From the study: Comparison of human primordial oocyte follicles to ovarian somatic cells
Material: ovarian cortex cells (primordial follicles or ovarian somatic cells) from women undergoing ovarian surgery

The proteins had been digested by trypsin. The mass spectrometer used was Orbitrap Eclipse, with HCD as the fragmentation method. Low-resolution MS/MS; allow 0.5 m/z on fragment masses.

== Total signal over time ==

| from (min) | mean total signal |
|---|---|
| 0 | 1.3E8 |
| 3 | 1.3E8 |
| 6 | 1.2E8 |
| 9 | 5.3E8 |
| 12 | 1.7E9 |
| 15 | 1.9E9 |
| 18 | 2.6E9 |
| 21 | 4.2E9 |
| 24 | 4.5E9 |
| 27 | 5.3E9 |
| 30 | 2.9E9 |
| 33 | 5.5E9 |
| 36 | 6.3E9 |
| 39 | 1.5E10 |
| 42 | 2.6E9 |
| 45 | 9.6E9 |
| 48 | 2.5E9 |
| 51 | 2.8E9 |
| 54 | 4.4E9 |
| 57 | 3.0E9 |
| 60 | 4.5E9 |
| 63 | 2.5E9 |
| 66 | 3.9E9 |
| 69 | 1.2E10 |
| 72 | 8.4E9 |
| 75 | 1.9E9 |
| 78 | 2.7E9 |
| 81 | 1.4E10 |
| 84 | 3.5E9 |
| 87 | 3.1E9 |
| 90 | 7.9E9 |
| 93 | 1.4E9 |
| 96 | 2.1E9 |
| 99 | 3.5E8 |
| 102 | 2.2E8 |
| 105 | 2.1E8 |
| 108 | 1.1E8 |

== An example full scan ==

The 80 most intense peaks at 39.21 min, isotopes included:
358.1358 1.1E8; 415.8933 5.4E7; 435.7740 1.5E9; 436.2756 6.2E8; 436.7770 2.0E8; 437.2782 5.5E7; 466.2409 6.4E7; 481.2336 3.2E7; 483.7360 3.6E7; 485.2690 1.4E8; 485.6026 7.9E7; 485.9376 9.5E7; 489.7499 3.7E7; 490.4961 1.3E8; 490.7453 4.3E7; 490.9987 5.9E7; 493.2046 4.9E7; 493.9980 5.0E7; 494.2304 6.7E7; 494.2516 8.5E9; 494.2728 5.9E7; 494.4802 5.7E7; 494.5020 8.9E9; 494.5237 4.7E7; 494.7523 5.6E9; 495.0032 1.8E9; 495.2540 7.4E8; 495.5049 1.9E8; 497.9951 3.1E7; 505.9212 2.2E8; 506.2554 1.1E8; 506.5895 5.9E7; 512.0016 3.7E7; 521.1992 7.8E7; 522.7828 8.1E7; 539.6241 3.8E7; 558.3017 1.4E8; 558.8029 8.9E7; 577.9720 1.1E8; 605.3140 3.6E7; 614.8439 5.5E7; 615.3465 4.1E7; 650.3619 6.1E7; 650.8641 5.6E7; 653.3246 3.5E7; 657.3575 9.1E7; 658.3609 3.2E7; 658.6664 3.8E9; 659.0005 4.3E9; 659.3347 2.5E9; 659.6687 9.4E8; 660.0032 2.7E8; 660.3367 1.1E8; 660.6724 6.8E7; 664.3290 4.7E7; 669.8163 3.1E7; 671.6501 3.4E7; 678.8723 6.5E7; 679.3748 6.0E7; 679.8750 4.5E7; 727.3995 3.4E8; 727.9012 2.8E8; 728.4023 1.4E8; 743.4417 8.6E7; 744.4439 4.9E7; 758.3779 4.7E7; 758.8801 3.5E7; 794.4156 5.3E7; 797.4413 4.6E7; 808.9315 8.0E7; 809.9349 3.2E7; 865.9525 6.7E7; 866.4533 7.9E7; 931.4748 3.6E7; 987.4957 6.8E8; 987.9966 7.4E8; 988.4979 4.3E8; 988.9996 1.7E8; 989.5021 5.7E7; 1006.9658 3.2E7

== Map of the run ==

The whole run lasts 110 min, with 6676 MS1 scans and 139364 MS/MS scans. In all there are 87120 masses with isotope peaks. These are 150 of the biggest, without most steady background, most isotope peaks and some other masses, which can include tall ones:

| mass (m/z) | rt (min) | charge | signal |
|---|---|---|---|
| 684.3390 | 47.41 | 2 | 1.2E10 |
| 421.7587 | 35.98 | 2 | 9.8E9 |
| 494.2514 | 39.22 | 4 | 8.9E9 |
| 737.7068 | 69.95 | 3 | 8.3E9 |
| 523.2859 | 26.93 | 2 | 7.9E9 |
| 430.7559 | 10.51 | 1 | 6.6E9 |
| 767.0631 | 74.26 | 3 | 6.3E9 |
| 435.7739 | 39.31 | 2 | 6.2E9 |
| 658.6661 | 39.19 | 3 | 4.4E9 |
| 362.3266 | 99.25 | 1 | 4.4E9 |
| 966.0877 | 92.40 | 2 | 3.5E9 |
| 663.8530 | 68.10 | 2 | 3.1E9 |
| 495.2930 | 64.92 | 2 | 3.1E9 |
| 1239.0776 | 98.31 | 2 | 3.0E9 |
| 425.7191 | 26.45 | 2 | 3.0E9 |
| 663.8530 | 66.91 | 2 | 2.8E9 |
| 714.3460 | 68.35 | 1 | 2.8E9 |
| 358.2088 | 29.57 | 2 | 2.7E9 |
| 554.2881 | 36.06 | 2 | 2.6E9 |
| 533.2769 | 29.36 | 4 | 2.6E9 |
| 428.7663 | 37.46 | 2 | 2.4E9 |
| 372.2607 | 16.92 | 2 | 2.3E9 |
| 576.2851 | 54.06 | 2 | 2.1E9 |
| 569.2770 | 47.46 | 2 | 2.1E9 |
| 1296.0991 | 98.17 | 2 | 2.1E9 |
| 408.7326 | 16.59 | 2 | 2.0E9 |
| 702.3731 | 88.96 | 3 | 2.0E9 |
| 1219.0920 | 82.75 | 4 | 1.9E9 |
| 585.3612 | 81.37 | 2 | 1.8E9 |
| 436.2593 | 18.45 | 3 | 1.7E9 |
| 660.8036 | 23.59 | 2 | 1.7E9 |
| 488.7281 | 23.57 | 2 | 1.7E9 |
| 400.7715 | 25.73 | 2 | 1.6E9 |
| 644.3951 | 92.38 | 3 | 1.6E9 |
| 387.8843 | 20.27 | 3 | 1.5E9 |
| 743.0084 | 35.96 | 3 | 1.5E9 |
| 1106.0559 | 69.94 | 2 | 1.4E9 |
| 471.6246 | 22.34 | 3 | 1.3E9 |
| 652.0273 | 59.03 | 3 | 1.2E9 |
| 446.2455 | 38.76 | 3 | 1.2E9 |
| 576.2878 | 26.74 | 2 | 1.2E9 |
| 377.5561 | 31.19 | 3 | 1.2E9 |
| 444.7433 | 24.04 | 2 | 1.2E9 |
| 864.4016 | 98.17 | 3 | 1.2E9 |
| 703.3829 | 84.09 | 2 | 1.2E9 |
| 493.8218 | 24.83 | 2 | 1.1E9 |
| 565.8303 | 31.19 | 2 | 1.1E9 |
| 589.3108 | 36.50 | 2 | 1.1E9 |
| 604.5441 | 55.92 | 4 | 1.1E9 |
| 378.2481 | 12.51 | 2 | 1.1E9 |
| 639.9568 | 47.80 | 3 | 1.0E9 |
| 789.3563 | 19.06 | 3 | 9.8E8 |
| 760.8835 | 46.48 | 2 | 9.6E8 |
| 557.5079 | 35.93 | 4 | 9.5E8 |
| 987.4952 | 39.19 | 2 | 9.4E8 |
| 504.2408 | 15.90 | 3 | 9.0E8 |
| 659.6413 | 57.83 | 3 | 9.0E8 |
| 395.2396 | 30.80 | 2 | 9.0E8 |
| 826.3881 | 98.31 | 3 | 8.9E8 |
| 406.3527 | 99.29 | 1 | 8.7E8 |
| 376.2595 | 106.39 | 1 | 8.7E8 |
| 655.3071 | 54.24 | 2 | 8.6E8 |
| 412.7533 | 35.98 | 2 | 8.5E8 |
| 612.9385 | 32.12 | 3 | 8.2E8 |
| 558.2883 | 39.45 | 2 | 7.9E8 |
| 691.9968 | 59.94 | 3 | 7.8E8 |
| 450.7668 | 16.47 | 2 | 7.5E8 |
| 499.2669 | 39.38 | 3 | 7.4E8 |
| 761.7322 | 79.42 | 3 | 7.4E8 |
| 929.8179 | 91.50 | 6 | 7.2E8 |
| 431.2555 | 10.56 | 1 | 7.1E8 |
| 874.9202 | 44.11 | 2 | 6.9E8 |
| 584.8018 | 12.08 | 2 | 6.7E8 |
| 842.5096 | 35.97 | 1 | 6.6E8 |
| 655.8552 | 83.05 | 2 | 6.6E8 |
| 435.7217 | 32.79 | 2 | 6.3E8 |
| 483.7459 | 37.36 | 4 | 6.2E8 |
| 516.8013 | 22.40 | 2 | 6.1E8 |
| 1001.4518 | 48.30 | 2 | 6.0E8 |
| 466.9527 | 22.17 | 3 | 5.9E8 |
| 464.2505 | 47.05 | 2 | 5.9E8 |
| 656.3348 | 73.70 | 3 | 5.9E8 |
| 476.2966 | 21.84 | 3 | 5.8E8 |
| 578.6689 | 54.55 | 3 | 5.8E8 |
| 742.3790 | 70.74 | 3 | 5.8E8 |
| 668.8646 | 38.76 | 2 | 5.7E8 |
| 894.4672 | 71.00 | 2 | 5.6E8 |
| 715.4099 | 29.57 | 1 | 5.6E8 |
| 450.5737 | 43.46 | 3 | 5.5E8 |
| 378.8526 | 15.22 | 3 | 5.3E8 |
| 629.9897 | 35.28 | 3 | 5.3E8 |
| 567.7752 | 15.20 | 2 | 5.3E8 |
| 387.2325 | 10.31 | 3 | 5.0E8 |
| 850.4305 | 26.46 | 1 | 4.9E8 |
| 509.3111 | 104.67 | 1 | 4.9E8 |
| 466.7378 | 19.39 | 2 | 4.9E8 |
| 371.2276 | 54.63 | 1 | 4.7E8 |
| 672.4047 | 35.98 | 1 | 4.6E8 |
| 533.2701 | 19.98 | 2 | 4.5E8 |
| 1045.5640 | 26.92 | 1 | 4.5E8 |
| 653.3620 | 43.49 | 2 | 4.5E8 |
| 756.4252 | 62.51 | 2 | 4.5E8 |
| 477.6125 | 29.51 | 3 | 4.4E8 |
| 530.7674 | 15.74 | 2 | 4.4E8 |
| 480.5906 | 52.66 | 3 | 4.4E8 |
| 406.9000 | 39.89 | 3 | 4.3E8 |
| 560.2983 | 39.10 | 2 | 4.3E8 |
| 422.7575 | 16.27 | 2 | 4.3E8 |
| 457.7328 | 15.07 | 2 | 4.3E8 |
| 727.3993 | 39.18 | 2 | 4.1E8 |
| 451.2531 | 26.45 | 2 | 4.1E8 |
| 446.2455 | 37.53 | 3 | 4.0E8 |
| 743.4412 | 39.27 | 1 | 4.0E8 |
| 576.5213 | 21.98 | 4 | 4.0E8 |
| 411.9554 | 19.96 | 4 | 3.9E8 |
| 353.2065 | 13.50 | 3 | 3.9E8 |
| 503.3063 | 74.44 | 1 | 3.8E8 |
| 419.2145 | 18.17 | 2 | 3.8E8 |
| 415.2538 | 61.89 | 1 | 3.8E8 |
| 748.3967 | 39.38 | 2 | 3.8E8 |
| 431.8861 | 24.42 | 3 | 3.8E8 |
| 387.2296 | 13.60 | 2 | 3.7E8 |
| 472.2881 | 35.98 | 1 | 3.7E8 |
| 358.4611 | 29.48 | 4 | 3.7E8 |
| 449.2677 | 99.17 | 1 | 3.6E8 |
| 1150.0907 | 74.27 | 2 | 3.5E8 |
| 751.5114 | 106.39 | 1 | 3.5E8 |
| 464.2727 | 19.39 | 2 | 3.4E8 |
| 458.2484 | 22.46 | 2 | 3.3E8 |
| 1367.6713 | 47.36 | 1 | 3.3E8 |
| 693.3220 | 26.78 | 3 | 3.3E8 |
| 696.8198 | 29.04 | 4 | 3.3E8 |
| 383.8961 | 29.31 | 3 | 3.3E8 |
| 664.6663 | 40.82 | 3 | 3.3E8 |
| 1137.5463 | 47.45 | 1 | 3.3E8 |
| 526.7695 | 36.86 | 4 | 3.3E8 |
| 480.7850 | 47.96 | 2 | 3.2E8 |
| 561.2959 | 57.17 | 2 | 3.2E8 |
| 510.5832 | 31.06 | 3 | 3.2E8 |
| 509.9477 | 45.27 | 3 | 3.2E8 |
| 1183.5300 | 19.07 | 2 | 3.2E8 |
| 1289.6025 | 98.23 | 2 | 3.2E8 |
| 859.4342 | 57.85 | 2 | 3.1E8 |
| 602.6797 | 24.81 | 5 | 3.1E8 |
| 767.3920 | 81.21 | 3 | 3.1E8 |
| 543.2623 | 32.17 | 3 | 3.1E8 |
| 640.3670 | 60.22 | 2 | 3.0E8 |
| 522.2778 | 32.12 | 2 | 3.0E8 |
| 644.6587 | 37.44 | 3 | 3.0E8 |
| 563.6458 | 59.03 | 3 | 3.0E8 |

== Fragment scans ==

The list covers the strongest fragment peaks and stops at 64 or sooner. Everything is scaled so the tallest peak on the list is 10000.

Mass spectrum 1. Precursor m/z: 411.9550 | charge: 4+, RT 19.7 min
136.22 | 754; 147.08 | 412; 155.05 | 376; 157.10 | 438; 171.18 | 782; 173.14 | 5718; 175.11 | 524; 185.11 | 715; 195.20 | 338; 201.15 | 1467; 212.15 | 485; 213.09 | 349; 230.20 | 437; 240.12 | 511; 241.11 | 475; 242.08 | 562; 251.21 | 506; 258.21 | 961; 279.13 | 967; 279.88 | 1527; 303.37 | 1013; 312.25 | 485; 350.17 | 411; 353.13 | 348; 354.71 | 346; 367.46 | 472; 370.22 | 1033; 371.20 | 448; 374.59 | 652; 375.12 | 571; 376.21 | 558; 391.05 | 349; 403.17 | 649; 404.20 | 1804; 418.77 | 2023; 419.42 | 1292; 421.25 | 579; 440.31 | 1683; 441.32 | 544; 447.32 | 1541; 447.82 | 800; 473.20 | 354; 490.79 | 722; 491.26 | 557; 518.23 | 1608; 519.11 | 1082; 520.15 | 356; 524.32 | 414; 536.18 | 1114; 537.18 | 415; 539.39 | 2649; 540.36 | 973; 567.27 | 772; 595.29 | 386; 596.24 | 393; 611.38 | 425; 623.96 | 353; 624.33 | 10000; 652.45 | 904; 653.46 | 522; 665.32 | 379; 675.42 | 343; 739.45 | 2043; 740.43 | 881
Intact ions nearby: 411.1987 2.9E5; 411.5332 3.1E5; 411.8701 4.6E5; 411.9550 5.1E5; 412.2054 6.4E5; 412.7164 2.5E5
Top candidate: QEYDESGPSIVHRK
Estimated confidence: 0.99
What each peak is: 147.08 [y1], 230.20 [a2], 240.12 [b2-H2O], 258.21 [b2], 279.88 [y7+++], 303.37 [y2], 370.22 [y6++], 404.20 [b3-NH3], 418.77 [y7++], 421.25 [b3], 440.31 [y3], 441.32 [y3 iso1], 447.32 [y8++], 490.79 [y9++], 518.23 [b4-H2O], 536.18 [b4], 537.18 [b4 iso1], 539.39 [y4], 540.36 [y4 iso1], 652.45 [y5], 665.32 [b5], 739.45 [y6], 740.43 [y6 iso1]

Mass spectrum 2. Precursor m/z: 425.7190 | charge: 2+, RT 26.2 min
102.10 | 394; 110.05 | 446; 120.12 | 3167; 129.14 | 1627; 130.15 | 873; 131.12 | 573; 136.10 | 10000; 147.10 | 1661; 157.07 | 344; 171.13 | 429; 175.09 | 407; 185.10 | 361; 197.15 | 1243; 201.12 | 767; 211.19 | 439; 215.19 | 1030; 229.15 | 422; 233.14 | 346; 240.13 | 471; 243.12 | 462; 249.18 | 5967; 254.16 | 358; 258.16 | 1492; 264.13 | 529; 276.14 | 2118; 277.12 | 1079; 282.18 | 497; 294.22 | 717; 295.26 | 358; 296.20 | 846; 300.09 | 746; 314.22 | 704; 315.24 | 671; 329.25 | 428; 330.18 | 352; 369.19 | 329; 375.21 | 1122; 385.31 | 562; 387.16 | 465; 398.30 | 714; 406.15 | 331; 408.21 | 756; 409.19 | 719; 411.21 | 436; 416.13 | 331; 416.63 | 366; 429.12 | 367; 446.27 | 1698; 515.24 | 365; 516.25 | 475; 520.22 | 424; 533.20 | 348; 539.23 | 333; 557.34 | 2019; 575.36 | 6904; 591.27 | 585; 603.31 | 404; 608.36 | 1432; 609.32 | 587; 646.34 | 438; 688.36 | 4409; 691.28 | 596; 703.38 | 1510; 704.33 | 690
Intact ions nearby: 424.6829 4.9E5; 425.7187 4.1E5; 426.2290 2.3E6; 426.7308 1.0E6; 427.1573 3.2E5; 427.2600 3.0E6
Top candidate: FQEAVEK
Estimated confidence: 0.65
Other possibilities: FGIQEEK, 0.30
What each peak is, taking the likeliest candidate: 129.14 [y1-H2O], 147.10 [y1], 258.16 [b2-H2O or y2-H2O], 276.14 [b2 or y2], 375.21 [y3], 387.16 [b3-H2O], 446.27 [y4], 557.34 [y5-H2O or b5-H2O], 575.36 [y5], 703.38 [y6], 704.33 [b6]

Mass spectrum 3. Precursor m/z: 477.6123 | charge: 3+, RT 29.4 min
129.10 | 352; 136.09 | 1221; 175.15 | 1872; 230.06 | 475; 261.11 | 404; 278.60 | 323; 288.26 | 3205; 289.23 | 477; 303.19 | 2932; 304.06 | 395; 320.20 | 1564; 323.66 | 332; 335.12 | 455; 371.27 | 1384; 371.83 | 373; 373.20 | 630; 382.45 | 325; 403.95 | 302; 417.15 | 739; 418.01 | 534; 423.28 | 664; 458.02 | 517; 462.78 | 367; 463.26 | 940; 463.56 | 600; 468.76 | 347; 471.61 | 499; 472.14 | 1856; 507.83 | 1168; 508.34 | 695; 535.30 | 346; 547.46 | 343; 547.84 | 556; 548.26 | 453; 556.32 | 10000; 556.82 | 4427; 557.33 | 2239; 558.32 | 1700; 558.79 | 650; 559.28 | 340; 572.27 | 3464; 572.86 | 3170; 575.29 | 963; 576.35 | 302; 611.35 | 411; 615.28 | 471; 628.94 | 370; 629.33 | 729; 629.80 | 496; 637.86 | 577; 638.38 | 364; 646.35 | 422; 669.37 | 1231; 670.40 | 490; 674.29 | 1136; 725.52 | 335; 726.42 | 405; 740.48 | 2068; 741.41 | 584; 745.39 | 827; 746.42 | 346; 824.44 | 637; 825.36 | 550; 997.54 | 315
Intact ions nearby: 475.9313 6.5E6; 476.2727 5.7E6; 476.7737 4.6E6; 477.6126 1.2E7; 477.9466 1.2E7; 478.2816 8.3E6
Top candidate: YRPGTVALREIR
Estimated confidence: 0.99
What each peak is: 136.09 [Imm-Y], 175.15 [y1], 288.26 [y2], 303.19 [b2-NH3], 320.20 [b2], 373.20 [b7++], 507.83 [y9++ or b9++], 556.32 [y10++], 572.27 [b10++], 575.29 [b5], 576.35 [b5 iso1], 628.94 [b11++], 669.37 [y5-NH3], 670.40 [y5-NH3 iso1], 674.29 [b6], 740.48 [y6-NH3], 741.41 [y6-NH3 iso1], 745.39 [b7], 746.42 [b7 iso1]

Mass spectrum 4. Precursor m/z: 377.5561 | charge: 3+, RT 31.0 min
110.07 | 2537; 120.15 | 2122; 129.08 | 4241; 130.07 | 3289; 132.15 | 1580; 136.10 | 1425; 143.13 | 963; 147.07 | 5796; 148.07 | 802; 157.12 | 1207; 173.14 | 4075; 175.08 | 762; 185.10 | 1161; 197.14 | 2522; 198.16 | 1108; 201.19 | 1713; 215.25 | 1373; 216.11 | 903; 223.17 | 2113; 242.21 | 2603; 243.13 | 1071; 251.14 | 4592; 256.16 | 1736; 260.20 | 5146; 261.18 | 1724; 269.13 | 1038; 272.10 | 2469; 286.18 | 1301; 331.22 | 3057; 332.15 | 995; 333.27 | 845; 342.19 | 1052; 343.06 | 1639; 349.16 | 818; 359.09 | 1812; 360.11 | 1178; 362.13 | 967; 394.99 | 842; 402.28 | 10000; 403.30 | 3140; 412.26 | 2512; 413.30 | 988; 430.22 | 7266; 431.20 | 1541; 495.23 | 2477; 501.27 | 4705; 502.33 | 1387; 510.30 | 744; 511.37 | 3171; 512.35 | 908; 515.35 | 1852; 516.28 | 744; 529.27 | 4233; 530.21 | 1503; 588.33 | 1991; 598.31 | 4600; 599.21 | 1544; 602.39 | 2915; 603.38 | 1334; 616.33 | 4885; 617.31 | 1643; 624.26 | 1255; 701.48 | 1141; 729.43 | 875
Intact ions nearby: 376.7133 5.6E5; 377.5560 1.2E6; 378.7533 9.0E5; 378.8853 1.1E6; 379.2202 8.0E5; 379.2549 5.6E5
Top candidate: ERSGVSLAALK
Estimated confidence: 0.99
What each peak is: 129.08 [y1-H2O], 147.07 [y1], 242.21 [y2-H2O], 260.20 [y2], 269.13 [b2-NH3], 286.18 [b2], 331.22 [y3], 402.28 [y4], 403.30 [y4 iso1], 430.22 [b4], 431.20 [b4 iso1], 501.27 [y10++], 515.35 [y5], 516.28 [y5 iso1], 529.27 [b5], 530.21 [b5 iso1], 602.39 [y6], 603.38 [y6 iso1], 616.33 [b6], 617.31 [b6 iso1], 701.48 [y7], 729.43 [b7]

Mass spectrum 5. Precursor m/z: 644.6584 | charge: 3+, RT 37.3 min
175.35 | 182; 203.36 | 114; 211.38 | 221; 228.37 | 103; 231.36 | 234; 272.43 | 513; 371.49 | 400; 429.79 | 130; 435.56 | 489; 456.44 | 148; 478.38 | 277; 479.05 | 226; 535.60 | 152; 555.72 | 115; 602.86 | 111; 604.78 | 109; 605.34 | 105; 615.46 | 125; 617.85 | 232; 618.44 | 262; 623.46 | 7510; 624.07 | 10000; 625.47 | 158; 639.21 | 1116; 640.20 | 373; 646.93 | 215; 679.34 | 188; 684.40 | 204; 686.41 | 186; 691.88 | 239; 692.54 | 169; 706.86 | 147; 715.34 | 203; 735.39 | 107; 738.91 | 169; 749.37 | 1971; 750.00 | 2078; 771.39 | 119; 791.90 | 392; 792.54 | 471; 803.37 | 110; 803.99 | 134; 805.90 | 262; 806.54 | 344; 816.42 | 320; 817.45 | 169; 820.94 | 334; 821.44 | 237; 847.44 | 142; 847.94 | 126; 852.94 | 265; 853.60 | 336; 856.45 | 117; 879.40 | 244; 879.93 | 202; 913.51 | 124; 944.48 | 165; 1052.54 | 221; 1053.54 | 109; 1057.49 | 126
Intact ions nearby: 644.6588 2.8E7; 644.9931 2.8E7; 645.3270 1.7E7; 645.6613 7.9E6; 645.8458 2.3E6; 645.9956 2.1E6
Top candidate: ARVEVERDNLAEDIM[+15.9949]R
Estimated confidence: 0.99
What each peak is: 478.38 [b8++], 618.44 [b11-H2O++], 684.40 [b6], 691.88 [b12++], 749.37 [b13++], 805.90 [b14++], 852.94 [y14++], 879.40 [b15++], 1052.54 [b9-NH3], 1053.54 [b9-NH3 iso1]

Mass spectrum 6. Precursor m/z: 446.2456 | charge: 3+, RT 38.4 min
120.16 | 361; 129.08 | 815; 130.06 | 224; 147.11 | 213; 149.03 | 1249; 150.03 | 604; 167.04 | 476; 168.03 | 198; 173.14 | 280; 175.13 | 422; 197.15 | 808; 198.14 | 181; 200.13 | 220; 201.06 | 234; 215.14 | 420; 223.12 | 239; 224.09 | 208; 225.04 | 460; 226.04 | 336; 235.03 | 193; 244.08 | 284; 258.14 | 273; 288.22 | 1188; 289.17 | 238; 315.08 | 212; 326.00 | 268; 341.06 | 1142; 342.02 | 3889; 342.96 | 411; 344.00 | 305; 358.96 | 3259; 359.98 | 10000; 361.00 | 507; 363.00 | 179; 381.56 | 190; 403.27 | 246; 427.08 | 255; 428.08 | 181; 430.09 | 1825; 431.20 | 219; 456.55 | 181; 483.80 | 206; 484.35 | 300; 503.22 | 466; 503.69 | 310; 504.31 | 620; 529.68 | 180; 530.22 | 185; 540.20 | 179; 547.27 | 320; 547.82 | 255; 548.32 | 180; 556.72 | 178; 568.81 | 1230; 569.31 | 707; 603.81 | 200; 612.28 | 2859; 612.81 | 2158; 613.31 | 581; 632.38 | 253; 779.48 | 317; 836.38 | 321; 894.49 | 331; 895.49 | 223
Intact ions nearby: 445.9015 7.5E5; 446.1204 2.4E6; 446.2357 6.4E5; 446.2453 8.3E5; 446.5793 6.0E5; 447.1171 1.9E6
Top candidate: [-17.0265]-QQEDKLQPVLR
Estimated confidence: 0.90
What each peak is: 175.13 [y1], 223.12 [b2-NH3], 288.22 [y2], 341.06 [a3], 484.35 [y4], 612.28 [b5]

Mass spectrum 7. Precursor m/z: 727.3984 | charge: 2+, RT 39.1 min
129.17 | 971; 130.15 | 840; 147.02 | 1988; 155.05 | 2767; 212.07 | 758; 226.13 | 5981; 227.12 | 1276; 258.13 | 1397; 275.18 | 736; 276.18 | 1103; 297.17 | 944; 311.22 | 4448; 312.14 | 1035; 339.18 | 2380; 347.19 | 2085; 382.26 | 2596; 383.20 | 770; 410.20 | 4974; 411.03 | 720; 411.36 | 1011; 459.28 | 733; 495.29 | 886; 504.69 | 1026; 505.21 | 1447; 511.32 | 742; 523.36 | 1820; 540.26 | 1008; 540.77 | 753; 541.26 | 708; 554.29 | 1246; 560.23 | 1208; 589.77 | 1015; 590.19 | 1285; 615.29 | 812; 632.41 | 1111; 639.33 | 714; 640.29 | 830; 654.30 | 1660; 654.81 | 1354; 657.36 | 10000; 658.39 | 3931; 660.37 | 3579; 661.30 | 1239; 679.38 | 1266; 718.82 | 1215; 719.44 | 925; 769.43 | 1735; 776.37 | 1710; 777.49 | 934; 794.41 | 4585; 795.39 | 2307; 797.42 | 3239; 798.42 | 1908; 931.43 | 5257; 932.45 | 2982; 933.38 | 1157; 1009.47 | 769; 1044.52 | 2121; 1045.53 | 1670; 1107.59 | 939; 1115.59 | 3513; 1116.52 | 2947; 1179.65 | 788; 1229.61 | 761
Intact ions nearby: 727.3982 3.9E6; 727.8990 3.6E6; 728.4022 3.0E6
Top candidate: PGAIAIHHPNVAEK
Estimated confidence: 0.99
What each peak is: 129.17 [y1-H2O], 147.02 [y1], 155.05 [b2], 226.13 [b3], 258.13 [y2-H2O], 276.18 [y2], 311.22 [a4], 339.18 [b4], 347.19 [y3], 382.26 [a5], 410.20 [b5], 411.03 [b5 iso1], 495.29 [a6], 505.21 [b6-H2O], 523.36 [b6], 554.29 [b11++], 560.23 [y5], 589.77 [b12++], 632.41 [a7], 639.33 [y6-H2O], 640.29 [y6-NH3], 654.30 [b13++], 657.36 [y6], 658.39 [y6 iso1], 660.37 [b7], 661.30 [b7 iso1], 769.43 [a8], 776.37 [y7-H2O], 777.49 [y7-H2O iso1], 794.41 [y7], 795.39 [y7 iso1], 797.42 [b8], 798.42 [b8 iso1], 931.43 [y8], 932.45 [y8 iso1], 1044.52 [y9], 1045.53 [y9 iso1], 1107.59 [b11], 1115.59 [y10], 1116.52 [y10 iso1]

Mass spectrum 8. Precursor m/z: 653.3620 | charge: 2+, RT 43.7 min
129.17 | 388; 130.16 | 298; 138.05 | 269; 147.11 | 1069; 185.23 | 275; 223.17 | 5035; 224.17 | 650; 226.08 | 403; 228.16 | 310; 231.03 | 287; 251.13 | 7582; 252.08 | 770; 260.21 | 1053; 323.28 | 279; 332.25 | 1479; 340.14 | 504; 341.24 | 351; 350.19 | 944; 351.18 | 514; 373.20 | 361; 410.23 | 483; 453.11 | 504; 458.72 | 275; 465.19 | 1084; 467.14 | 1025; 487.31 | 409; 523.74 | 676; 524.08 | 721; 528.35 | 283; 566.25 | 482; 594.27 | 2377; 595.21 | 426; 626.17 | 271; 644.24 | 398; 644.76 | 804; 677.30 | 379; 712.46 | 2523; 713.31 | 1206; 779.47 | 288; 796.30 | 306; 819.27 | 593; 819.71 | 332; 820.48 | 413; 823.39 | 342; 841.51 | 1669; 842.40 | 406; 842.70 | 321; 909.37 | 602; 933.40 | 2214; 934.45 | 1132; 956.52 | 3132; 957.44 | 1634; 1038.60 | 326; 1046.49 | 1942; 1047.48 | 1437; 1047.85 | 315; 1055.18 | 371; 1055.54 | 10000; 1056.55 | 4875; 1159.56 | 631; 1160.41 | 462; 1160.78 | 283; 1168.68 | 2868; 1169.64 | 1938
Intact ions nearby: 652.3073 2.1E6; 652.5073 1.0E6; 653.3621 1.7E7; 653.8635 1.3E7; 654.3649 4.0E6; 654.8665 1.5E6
Top candidate: HLVDEPQNLIK
Estimated confidence: 0.99
What each peak is: 129.17 [y1-H2O], 147.11 [y1], 223.17 [a2], 251.13 [b2], 260.21 [y2], 332.25 [b3-H2O], 350.19 [b3], 373.20 [y3], 465.19 [b4], 467.14 [b8++], 487.31 [y4], 528.35 [y9++], 566.25 [a5], 594.27 [b5], 595.21 [b5 iso1], 712.46 [y6], 713.31 [y6 iso1], 819.27 [b7], 823.39 [y7-H2O], 841.51 [y7], 842.40 [y7 iso1], 933.40 [b8], 934.45 [b8 iso1], 956.52 [y8], 957.44 [y8 iso1], 1038.60 [y9-NH3], 1046.49 [b9], 1047.48 [b9 iso1], 1055.54 [y9], 1056.55 [y9 iso1], 1159.56 [b10], 1160.41 [b10 iso1], 1168.68 [y10], 1169.64 [y10 iso1]

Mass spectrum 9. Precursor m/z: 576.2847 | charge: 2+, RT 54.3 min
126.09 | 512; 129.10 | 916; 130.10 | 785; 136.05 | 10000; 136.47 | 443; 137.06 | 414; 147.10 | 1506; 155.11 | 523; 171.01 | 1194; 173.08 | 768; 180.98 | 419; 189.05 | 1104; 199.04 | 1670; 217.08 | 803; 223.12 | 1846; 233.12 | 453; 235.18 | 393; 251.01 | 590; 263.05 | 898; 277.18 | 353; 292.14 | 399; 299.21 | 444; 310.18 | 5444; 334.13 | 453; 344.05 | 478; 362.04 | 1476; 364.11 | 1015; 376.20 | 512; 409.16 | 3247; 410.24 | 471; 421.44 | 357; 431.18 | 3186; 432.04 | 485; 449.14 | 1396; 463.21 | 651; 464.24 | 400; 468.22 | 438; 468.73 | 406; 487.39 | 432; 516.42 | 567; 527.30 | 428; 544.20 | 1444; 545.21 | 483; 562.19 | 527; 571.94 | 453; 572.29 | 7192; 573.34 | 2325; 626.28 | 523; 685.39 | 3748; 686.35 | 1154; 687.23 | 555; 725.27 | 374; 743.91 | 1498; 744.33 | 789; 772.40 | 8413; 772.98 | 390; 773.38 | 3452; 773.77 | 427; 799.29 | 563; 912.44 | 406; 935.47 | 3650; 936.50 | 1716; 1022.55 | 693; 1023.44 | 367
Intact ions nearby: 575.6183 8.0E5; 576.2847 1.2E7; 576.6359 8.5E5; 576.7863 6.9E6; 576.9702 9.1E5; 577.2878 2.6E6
Top candidate: ESYSIYVYK
Estimated confidence: 0.99
What each peak is: 129.10 [y1-H2O], 136.05 [Imm-Y], 147.10 [y1], 189.05 [a2], 199.04 [b2-H2O], 217.08 [b2], 292.14 [y2-H2O], 310.18 [y2], 362.04 [b3-H2O], 409.16 [y3], 410.24 [y3 iso1], 449.14 [b4-H2O], 468.22 [y7++], 562.19 [b5-H2O], 572.29 [y4], 573.34 [y4 iso1], 685.39 [y5], 686.35 [y5 iso1], 725.27 [b6-H2O], 772.40 [y6], 935.47 [y7], 936.50 [y7 iso1], 1022.55 [y8], 1023.44 [y8 iso1]

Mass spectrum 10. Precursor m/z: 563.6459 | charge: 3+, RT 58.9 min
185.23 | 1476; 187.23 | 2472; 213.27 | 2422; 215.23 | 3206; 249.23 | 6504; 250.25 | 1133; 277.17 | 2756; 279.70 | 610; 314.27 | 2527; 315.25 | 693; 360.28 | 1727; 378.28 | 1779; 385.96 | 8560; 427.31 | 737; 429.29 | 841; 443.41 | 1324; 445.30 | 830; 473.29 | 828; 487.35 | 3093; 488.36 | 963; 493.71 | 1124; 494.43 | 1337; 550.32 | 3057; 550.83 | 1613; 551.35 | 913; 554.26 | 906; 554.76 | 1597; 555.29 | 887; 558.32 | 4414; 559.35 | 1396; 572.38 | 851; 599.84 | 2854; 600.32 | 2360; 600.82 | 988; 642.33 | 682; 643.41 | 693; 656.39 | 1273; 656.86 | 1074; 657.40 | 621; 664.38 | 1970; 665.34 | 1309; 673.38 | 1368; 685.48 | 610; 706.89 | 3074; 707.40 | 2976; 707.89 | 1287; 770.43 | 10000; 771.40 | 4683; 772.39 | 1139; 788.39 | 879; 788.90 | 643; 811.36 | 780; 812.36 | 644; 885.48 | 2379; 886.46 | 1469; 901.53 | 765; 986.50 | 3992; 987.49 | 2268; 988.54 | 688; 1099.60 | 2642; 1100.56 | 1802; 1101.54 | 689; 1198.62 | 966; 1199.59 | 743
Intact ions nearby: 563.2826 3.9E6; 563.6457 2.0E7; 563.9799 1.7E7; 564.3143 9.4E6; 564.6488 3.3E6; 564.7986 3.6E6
Top candidate: LYTLVLTDPDAPSRK
Estimated confidence: 0.99
What each peak is: 249.23 [a2], 277.17 [b2], 279.70 [y5++], 360.28 [b3-H2O], 378.28 [b3], 385.96 [y7++], 443.41 [y8++], 473.29 [b4-H2O], 487.35 [y4], 488.36 [y4 iso1], 493.71 [y9++], 550.32 [y10++], 558.32 [y5], 559.35 [y5 iso1], 572.38 [b5-H2O], 599.84 [y11++], 656.86 [y12++], 673.38 [y6], 706.89 [y13++], 770.43 [y7], 771.40 [y7 iso1], 788.39 [y14++], 885.48 [y8], 886.46 [y8 iso1], 901.53 [b8-H2O], 986.50 [y9], 987.49 [y9 iso1], 1099.60 [y10], 1100.56 [y10 iso1], 1198.62 [y11], 1199.59 [y11 iso1]

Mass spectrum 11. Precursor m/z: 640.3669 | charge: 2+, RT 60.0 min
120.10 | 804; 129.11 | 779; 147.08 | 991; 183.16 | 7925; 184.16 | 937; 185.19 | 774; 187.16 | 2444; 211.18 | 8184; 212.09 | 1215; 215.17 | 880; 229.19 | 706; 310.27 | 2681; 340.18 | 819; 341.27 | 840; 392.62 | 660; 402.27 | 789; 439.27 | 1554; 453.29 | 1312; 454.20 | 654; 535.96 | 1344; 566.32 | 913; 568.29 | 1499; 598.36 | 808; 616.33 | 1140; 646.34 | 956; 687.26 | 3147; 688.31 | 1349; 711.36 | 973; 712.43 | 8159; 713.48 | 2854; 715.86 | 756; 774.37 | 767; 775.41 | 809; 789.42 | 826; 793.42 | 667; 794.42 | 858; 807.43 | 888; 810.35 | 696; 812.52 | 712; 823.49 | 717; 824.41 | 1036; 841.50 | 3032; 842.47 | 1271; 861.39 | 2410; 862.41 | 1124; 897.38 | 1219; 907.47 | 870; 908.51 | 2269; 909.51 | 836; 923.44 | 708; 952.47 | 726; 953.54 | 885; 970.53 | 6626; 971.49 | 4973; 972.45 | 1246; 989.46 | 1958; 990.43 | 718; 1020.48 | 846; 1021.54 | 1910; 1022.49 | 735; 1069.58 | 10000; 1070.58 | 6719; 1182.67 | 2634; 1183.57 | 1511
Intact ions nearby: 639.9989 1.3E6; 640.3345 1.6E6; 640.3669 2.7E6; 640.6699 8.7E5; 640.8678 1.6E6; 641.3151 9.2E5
Top candidate: PLVEEPQNLIK
Estimated confidence: 0.99
What each peak is: 129.11 [y1-H2O], 147.08 [y1], 183.16 [a2], 211.18 [b2], 310.27 [b3], 439.27 [b4], 568.29 [b5], 598.36 [y5-NH3], 712.43 [y6], 713.48 [y6 iso1], 775.41 [b7-H2O], 793.42 [b7], 823.49 [y7-H2O], 841.50 [y7], 842.47 [y7 iso1], 907.47 [b8], 952.47 [y8-H2O], 953.54 [y8-NH3], 970.53 [y8], 971.49 [y8 iso1], 1020.48 [b9], 1069.58 [y9], 1070.58 [y9 iso1], 1182.67 [y10], 1183.57 [y10 iso1]

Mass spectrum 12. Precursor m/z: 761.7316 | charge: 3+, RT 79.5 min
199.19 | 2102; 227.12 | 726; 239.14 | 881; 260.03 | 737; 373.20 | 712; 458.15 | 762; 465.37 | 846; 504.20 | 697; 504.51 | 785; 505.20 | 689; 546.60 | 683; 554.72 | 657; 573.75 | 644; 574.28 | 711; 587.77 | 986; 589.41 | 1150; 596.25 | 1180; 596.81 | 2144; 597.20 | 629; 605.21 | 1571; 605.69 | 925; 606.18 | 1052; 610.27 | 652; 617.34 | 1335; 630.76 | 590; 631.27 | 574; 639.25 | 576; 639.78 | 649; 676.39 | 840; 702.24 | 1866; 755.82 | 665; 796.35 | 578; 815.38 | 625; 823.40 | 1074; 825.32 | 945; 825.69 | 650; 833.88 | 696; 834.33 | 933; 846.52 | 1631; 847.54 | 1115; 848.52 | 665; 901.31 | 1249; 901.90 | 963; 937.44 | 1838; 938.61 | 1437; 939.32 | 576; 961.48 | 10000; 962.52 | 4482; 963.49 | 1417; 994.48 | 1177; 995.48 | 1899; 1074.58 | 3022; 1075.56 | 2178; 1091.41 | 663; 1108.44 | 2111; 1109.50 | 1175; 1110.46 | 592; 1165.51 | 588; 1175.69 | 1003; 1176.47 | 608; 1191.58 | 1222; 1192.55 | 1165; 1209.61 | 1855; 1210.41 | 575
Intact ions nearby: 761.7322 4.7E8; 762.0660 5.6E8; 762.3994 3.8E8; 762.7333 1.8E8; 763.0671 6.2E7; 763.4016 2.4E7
Top candidate: IITHPNFNGNTLDNDIMLIK
Estimated confidence: 0.99
What each peak is: 199.19 [a2], 227.12 [b2], 260.03 [y2], 373.20 [y3], 465.37 [b4], 504.20 [y4], 554.72 [b10++], 596.25 [b11-H2O++], 605.21 [b11++], 617.34 [y5], 676.39 [b6], 755.82 [parent-H2O+++], 823.40 [b7], 825.32 [b15-NH3++ or b15-H2O++], 834.33 [b15++], 846.52 [y7], 847.54 [y7 iso1], 937.44 [b8], 961.48 [y8], 962.52 [y8 iso1], 994.48 [b9], 1074.58 [y9], 1075.56 [y9 iso1], 1108.44 [b10], 1109.50 [b10 iso1], 1175.69 [y10], 1191.58 [b11-H2O], 1209.61 [b11]

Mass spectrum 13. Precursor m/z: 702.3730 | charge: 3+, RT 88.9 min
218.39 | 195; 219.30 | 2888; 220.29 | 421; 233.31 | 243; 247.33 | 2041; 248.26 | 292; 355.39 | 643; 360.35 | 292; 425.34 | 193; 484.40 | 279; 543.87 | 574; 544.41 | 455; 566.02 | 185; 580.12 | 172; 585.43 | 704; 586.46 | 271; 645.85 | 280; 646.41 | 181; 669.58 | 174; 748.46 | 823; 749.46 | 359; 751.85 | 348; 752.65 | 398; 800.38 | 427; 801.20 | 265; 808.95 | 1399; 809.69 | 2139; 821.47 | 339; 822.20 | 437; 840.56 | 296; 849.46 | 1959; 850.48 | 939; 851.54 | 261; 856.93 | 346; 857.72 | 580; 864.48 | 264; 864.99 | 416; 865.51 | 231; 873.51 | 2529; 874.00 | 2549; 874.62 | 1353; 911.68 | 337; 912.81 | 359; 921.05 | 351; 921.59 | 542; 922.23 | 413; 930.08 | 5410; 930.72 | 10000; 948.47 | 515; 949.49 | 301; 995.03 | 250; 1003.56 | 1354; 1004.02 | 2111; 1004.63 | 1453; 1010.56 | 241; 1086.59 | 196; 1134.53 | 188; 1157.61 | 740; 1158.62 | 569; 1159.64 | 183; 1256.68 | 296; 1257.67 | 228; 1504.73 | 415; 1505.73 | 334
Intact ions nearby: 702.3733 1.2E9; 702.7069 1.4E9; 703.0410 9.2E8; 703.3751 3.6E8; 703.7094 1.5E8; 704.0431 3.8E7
Top candidate: VFLENVIRDAVTYTEHAK
Estimated confidence: 0.99
What each peak is: 219.30 [a2], 247.33 [b2], 355.39 [y3], 360.35 [b3], 484.40 [y4], 543.87 [b9++], 645.85 [y11++], 748.46 [y6], 749.46 [y6 iso1], 808.95 [y14++], 849.46 [y7], 850.48 [y7 iso1], 873.51 [y15++], 930.08 [y16++], 948.47 [y8], 949.49 [y8 iso1], 1004.02 [y17++], 1086.59 [b9], 1134.53 [y10], 1157.61 [b10], 1158.62 [b10 iso1], 1256.68 [b11], 1257.67 [b11 iso1]

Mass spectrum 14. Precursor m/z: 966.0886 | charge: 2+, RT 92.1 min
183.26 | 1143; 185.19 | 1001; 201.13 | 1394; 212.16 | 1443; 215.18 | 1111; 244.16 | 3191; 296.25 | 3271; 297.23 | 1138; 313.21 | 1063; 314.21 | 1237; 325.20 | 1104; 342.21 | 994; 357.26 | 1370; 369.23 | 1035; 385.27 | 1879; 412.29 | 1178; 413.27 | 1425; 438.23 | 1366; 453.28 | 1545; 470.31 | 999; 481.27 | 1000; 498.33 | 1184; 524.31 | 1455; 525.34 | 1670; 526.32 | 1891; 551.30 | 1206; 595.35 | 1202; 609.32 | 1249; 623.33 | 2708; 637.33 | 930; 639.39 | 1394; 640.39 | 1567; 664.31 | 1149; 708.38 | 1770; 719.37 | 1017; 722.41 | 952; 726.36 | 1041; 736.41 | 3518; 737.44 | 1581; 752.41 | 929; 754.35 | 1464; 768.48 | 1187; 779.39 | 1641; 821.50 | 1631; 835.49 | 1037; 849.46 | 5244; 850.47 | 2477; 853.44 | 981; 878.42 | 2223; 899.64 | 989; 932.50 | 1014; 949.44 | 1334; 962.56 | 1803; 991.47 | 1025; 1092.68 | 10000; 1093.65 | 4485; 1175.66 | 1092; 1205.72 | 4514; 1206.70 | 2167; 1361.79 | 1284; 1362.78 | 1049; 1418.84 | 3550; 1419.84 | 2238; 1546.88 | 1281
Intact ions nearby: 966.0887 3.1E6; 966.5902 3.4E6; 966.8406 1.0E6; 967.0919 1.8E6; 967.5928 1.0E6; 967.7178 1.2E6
Top candidate: VTIAQGGVLPNIQAVLLPK
Estimated confidence: 0.99
What each peak is: 201.13 [b2], 244.16 [y2], 296.25 [b3-H2O], 314.21 [b3], 357.26 [y3], 385.27 [b4], 453.28 [y4-NH3], 470.31 [y4], 498.33 [y9++], 551.30 [y5-H2O], 609.32 [b7-H2O], 640.39 [y6], 708.38 [b8-H2O], 726.36 [b8], 768.48 [y7], 821.50 [b9-H2O], 1092.68 [y10], 1093.65 [y10 iso1], 1205.72 [y11], 1206.70 [y11 iso1], 1361.79 [y13], 1418.84 [y14], 1419.84 [y14 iso1], 1546.88 [y15]

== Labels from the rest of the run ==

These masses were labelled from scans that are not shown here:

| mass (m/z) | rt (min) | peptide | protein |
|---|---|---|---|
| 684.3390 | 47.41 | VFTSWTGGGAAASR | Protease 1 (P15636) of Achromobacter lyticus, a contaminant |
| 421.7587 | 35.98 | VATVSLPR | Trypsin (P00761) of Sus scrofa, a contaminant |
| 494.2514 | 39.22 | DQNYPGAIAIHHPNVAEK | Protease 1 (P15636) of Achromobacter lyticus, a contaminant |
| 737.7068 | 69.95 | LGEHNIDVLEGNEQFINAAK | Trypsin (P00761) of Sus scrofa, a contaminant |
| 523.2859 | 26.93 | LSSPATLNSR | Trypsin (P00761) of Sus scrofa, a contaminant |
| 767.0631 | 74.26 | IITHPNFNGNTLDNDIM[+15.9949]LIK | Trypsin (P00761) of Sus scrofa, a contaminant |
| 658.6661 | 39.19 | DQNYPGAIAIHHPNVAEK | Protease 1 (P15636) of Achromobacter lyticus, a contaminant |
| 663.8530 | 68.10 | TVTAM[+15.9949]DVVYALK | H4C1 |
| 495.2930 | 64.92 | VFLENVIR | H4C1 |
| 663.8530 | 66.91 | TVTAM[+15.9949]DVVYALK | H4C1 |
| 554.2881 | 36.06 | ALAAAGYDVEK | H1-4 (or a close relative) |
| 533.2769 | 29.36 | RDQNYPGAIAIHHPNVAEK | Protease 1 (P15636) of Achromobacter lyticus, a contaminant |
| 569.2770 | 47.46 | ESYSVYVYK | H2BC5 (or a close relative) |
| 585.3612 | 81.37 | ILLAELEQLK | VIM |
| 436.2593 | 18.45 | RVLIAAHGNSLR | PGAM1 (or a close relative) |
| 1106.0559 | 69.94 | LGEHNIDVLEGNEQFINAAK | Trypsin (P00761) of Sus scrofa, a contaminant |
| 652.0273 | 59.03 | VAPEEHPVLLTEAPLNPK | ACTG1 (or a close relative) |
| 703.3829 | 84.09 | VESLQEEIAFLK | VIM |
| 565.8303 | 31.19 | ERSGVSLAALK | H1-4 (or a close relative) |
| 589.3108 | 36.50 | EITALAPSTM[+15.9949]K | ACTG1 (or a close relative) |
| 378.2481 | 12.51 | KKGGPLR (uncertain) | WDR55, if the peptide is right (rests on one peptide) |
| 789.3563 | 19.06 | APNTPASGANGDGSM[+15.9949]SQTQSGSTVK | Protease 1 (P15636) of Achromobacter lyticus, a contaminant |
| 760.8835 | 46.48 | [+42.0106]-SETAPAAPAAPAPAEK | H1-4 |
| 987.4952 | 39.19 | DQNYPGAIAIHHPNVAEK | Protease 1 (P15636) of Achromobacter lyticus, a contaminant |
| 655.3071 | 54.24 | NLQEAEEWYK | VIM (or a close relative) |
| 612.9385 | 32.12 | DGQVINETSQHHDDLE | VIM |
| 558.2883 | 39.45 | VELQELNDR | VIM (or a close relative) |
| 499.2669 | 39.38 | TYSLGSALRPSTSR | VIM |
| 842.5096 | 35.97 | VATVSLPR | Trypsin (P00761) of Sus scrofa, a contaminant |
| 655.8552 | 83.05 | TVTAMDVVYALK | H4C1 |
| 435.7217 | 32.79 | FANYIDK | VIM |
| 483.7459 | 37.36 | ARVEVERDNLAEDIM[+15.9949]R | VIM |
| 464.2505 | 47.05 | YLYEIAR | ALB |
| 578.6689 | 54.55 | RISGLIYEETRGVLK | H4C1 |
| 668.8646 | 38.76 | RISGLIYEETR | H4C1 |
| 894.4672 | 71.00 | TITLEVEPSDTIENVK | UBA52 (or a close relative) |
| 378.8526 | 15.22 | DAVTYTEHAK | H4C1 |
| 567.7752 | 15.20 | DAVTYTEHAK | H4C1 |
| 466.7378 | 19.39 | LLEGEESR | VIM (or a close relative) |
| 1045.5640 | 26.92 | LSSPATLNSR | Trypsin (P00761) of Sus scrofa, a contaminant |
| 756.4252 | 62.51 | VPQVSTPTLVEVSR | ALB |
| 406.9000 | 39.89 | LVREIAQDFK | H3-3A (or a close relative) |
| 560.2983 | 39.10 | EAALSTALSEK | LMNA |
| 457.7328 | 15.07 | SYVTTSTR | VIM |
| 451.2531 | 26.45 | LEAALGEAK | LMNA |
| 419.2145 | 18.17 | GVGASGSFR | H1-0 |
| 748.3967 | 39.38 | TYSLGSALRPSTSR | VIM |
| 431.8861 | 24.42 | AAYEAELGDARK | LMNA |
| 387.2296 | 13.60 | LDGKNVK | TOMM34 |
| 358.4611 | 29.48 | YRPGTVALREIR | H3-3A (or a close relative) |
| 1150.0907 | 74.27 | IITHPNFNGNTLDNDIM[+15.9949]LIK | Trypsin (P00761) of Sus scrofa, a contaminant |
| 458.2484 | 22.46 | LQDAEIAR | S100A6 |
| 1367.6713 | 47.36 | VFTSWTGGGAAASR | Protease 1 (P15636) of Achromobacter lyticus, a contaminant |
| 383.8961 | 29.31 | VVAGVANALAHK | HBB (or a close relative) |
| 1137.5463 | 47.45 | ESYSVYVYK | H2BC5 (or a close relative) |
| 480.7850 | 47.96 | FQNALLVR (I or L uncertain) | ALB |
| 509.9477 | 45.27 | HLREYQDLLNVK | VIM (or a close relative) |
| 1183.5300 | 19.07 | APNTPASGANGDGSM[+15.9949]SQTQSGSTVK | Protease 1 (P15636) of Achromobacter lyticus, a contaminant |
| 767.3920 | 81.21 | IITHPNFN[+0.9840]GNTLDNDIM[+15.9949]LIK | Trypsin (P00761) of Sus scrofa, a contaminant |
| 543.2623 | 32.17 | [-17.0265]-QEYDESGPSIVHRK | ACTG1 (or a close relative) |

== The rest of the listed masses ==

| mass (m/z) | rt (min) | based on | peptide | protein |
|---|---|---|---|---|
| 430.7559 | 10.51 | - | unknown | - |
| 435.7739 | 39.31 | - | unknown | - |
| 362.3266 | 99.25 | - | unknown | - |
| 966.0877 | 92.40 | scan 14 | VTIAQGGVLPNIQAVLLPK | H2AC18 (or a close relative) |
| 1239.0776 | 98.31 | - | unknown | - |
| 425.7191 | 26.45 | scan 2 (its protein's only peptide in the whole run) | FQEAVEK (uncertain) | MAN1B1, if the peptide is right (rests on one peptide) |
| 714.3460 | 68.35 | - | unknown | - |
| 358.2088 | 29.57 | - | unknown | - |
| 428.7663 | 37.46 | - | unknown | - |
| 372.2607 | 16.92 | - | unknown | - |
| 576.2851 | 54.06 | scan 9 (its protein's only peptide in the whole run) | ESYSIYVYK | H2BC11 (or a close relative) (rests on one peptide) |
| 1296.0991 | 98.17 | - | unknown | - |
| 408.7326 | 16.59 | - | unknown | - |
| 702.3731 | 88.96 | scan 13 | VFLENVIRDAVTYTEHAK | H4C1 |
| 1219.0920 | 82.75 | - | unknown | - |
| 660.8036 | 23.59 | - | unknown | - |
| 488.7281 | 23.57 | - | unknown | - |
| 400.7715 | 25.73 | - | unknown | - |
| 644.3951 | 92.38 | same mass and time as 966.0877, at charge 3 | VTIAQGGVLPNIQAVLLPK | H2AC18 (or a close relative) |
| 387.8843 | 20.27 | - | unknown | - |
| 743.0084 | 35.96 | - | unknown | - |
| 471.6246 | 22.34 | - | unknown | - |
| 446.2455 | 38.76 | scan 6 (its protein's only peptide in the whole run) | [-17.0265]-QQEDKLQPVLR | INSYN2A (rests on one peptide) |
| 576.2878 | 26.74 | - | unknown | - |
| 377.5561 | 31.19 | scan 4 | ERSGVSLAALK | H1-4 (or a close relative) |
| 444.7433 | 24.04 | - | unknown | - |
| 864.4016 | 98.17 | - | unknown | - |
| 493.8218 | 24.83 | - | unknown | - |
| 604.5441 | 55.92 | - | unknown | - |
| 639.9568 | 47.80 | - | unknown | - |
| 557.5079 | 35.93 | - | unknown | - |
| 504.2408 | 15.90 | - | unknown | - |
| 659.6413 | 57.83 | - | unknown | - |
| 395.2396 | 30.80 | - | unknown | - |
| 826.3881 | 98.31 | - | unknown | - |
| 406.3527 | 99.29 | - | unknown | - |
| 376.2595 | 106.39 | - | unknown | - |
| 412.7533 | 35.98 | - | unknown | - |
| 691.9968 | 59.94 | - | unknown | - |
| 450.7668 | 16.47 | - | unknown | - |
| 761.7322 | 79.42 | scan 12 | IITHPNFNGNTLDNDIMLIK | Trypsin (P00761) of Sus scrofa, a contaminant |
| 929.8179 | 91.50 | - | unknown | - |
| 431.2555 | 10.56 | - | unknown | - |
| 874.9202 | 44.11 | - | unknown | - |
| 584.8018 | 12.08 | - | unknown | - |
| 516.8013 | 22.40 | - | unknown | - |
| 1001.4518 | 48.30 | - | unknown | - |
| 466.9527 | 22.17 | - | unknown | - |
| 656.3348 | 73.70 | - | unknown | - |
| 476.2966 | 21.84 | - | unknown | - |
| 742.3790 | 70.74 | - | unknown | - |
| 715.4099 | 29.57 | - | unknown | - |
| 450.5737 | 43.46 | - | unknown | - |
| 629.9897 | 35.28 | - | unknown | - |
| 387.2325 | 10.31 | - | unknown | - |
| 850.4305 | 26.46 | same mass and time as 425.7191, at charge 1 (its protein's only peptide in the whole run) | FQEAVEK (uncertain) | MAN1B1, if the peptide is right (rests on one peptide) |
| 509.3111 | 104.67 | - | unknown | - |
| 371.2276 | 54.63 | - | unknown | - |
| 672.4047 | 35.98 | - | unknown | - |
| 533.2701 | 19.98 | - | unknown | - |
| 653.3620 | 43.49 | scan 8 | HLVDEPQNLIK | ALB of Bos taurus, a contaminant |
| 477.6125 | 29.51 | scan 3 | YRPGTVALREIR | H3-3A (or a close relative) |
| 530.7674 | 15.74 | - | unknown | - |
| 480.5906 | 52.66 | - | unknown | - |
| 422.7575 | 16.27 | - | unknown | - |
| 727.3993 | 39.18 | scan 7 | PGAIAIHHPNVAEK | Protease 1 (P15636) of Achromobacter lyticus, a contaminant |
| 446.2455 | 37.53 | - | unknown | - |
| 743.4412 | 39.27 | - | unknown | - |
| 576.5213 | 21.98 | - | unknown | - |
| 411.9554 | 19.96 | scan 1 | QEYDESGPSIVHRK | ACTG1 (or a close relative) |
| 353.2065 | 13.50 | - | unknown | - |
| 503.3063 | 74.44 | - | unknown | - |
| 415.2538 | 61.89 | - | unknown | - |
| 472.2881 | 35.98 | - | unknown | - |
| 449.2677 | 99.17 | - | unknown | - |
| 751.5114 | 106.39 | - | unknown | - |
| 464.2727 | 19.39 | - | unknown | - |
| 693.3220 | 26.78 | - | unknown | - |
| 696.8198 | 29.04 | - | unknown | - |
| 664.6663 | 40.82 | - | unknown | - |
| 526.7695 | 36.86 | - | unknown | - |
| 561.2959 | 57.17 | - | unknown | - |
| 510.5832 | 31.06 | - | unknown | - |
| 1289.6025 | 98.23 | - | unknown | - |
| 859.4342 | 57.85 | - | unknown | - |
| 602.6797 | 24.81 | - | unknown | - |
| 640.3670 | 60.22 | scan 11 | PLVEEPQNLIK | ALB |
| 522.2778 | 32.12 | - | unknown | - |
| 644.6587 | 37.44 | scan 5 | ARVEVERDNLAEDIM[+15.9949]R | VIM |
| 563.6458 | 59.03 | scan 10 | LYTLVLTDPDAPSRK | PEBP1 |

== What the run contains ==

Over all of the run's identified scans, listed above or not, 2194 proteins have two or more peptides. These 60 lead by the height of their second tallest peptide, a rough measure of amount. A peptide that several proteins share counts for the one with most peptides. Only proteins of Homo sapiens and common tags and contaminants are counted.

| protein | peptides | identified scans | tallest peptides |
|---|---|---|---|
| Protease 1 (P15636, Achromobacter lyticus), a common contaminant | 77 | 246 | 1.2E10 8.9E9 2.6E9 |
| Trypsin (P00761, Sus scrofa), a common contaminant | 25 | 128 | 9.8E9 8.3E9 7.9E9 |
| Histone H2A type 2-A (H2AC18, Q6FI13) (or a close relative) | 37 | 86 | 5.5E9 3.5E9 1.8E9 |
| Histone H4 (H4C1, P62805) | 23 | 97 | 3.1E9 3.1E9 2.0E9 |
| Histone H2B type 1-D (H2BC5, P58876) (or a close relative) | 11 | 56 | 6.4E9 3.1E9 2.1E9 |
| Histone H1.4 (H1-4, P10412) | 15 | 36 | 2.6E9 2.0E9 1.2E9 |
| Vimentin (VIM, P08670) | 96 | 252 | 1.8E9 1.5E9 1.3E9 |
| Actin, cytoplasmic 2 (ACTG1, P63261) (or a close relative) | 46 | 111 | 1.2E9 1.1E9 8.0E8 |
| Histone H3.3 (H3-3A, P84243) (or a close relative) | 15 | 25 | 6.6E9 5.6E8 4.4E8 |
| Albumin (ALB, P02769, Bos taurus), a common contaminant | 21 | 50 | 6.0E8 5.1E8 4.5E8 |
| Albumin (ALB, P02768) | 27 | 49 | 5.9E8 4.5E8 3.6E8 |
| Prelamin-A/C (LMNA, P02545) | 72 | 141 | 4.3E8 4.1E8 3.8E8 |
| Ubiquitin-ribosomal protein eL40 fusion protein (UBA52, P62987) (or a close relative) | 7 | 17 | 5.6E8 3.9E8 2.7E8 |
| Hemoglobin subunit beta (HBB, P68871) | 10 | 21 | 4.8E8 3.3E8 2.5E8 |
| Phosphatidylethanolamine-binding protein 1 (PEBP1, P30086) | 10 | 25 | 3.1E8 3.0E8 2.4E8 |
| Actin, aortic smooth muscle (ACTA2, P62736) (or a close relative) | 15 | 29 | 2.7E8 2.2E8 8.4E7 |
| Histone H1.0 (H1-0, P07305) | 6 | 19 | 3.8E8 2.2E8 1.1E6 |
| Tropomyosin alpha-1 chain (TPM1, P09493) | 25 | 37 | 1.8E8 1.8E8 6.9E7 |
| Superoxide dismutase [Cu-Zn] (SOD1, P00441) | 5 | 11 | 2.2E8 1.8E8 1.4E8 |
| Hemoglobin subunit alpha (HBA1, P69905) | 11 | 31 | 1.8E8 1.7E8 9.9E7 |
| Triosephosphate isomerase (TPI1, P60174) | 14 | 27 | 1.7E8 1.7E8 1.1E8 |
| Peptidyl-prolyl cis-trans isomerase A (PPIA, P62937) | 6 | 15 | 2.6E8 1.7E8 1.6E8 |
| Annexin A2 (ANXA2, P07355) | 28 | 51 | 1.9E8 1.6E8 1.2E8 |
| Barrier-to-autointegration factor (BANF1, O75531) | 6 | 11 | 2.2E8 1.6E8 8.9E7 |
| Collagen alpha-3(VI) chain (COL6A3, P12111) | 129 | 186 | 1.6E8 1.5E8 1.1E8 |
| Transgelin (TAGLN, Q01995) | 21 | 49 | 1.5E8 1.5E8 1.2E8 |
| Heat shock protein beta-1 (HSPB1, P04792) | 17 | 29 | 1.9E8 1.5E8 1.3E8 |
| Tubulin alpha-1A chain (TUBA1A, Q71U36) (or a close relative) | 26 | 44 | 1.6E8 1.4E8 1.0E8 |
| Glutathione S-transferase P (GSTP1, P09211) | 12 | 25 | 1.8E8 1.4E8 7.8E7 |
| Glutathione S-transferase Mu 1 (GSTM1, P09488) | 18 | 26 | 1.6E8 1.3E8 1.3E8 |
| Keratin, type II cytoskeletal 1 (KRT1, P04264), a common contaminant | 33 | 52 | 1.3E8 1.2E8 1.1E8 |
| Glyceraldehyde-3-phosphate dehydrogenase (GAPDH, P04406) | 16 | 42 | 1.8E8 1.2E8 1.0E8 |
| Histone H2A type 2-B (H2AC21, Q8IUE6) | 4 | 9 | 2.2E8 1.2E8 3.0E6 |
| Annexin A5 (ANXA5, P08758) | 22 | 35 | 1.3E8 1.1E8 1.1E8 |
| Caveolae-associated protein 1 (CAVIN1, Q6NZI2) | 16 | 29 | 1.5E8 1.1E8 7.9E7 |
| Myosin light polypeptide 6 (MYL6, P60660) | 8 | 16 | 1.7E8 1.1E8 9.1E7 |
| Protein S100-A6 (S100A6, P06703) | 4 | 6 | 3.3E8 1.1E8 7.3E7 |
| Endoplasmic reticulum chaperone BiP (HSPA5, P11021) | 31 | 47 | 1.1E8 1.0E8 5.0E7 |
| Keratin, type I cytoskeletal 10 (KRT10, P13645), a common contaminant | 32 | 43 | 1.0E8 1.0E8 9.7E7 |
| Phosphoglycerate mutase 1 (PGAM1, P18669) | 13 | 21 | 1.7E9 1.0E8 5.4E7 |
| Retinol-binding protein 1 (RBP1, P09455) | 12 | 20 | 1.2E8 1.0E8 7.9E7 |
| High mobility group protein B1 (HMGB1, P09429) | 8 | 16 | 1.5E8 1.0E8 5.8E7 |
| Collagen alpha-1(VI) chain (COL6A1, P12109) | 32 | 53 | 1.1E8 9.8E7 8.9E7 |
| Glutathione S-transferase Mu 3 (GSTM3, P21266) | 11 | 17 | 1.2E8 9.8E7 5.5E7 |
| Calmodulin-1 (CALM1, P0DP23) | 8 | 13 | 1.4E8 9.7E7 4.9E7 |
| Peroxiredoxin-1 (PRDX1, Q06830) | 11 | 19 | 1.1E8 9.5E7 6.6E7 |
| Profilin-1 (PFN1, P07737) | 8 | 15 | 9.8E7 9.4E7 6.8E7 |
| 14-3-3 protein beta/alpha (YWHAB, P31946) | 11 | 16 | 1.3E8 9.2E7 4.2E7 |
| Neuroblast differentiation-associated protein AHNAK (AHNAK, Q09666) | 197 | 265 | 1.1E8 9.1E7 7.4E7 |
| Tubulin beta chain (TUBB, P07437) | 34 | 58 | 1.2E8 9.0E7 8.9E7 |
| Heterogeneous nuclear ribonucleoproteins A2/B1 (HNRNPA2B1, P22626) | 27 | 42 | 1.1E8 8.9E7 5.3E7 |
| Alpha-2-HS-glycoprotein (AHSG, P12763, Bos taurus), a common contaminant | 10 | 12 | 1.7E8 8.8E7 6.0E7 |
| Fructose-bisphosphate aldolase A (ALDOA, P04075) | 20 | 30 | 1.2E8 8.5E7 8.0E7 |
| Thioredoxin (TXN, P10599) | 4 | 5 | 1.4E8 8.5E7 3.4E7 |
| Alpha-enolase (ENO1, P06733) | 22 | 43 | 1.1E8 8.2E7 5.7E7 |
| Phosphoglycerate kinase 1 (PGK1, P00558) | 16 | 31 | 8.3E7 8.1E7 6.6E7 |
| 14-3-3 protein epsilon (YWHAE, P62258) | 18 | 34 | 1.6E8 8.0E7 7.1E7 |
| Parkinson disease protein 7 (PARK7, Q99497) | 10 | 19 | 1.1E8 7.9E7 4.9E7 |
| Elongation factor 1-alpha 1 (EEF1A1, P68104) (or a close relative) | 25 | 41 | 7.9E7 7.8E7 7.7E7 |
| Aldehyde dehydrogenase 1A1 (ALDH1A1, P00352) | 24 | 36 | 1.2E8 7.8E7 5.8E7 |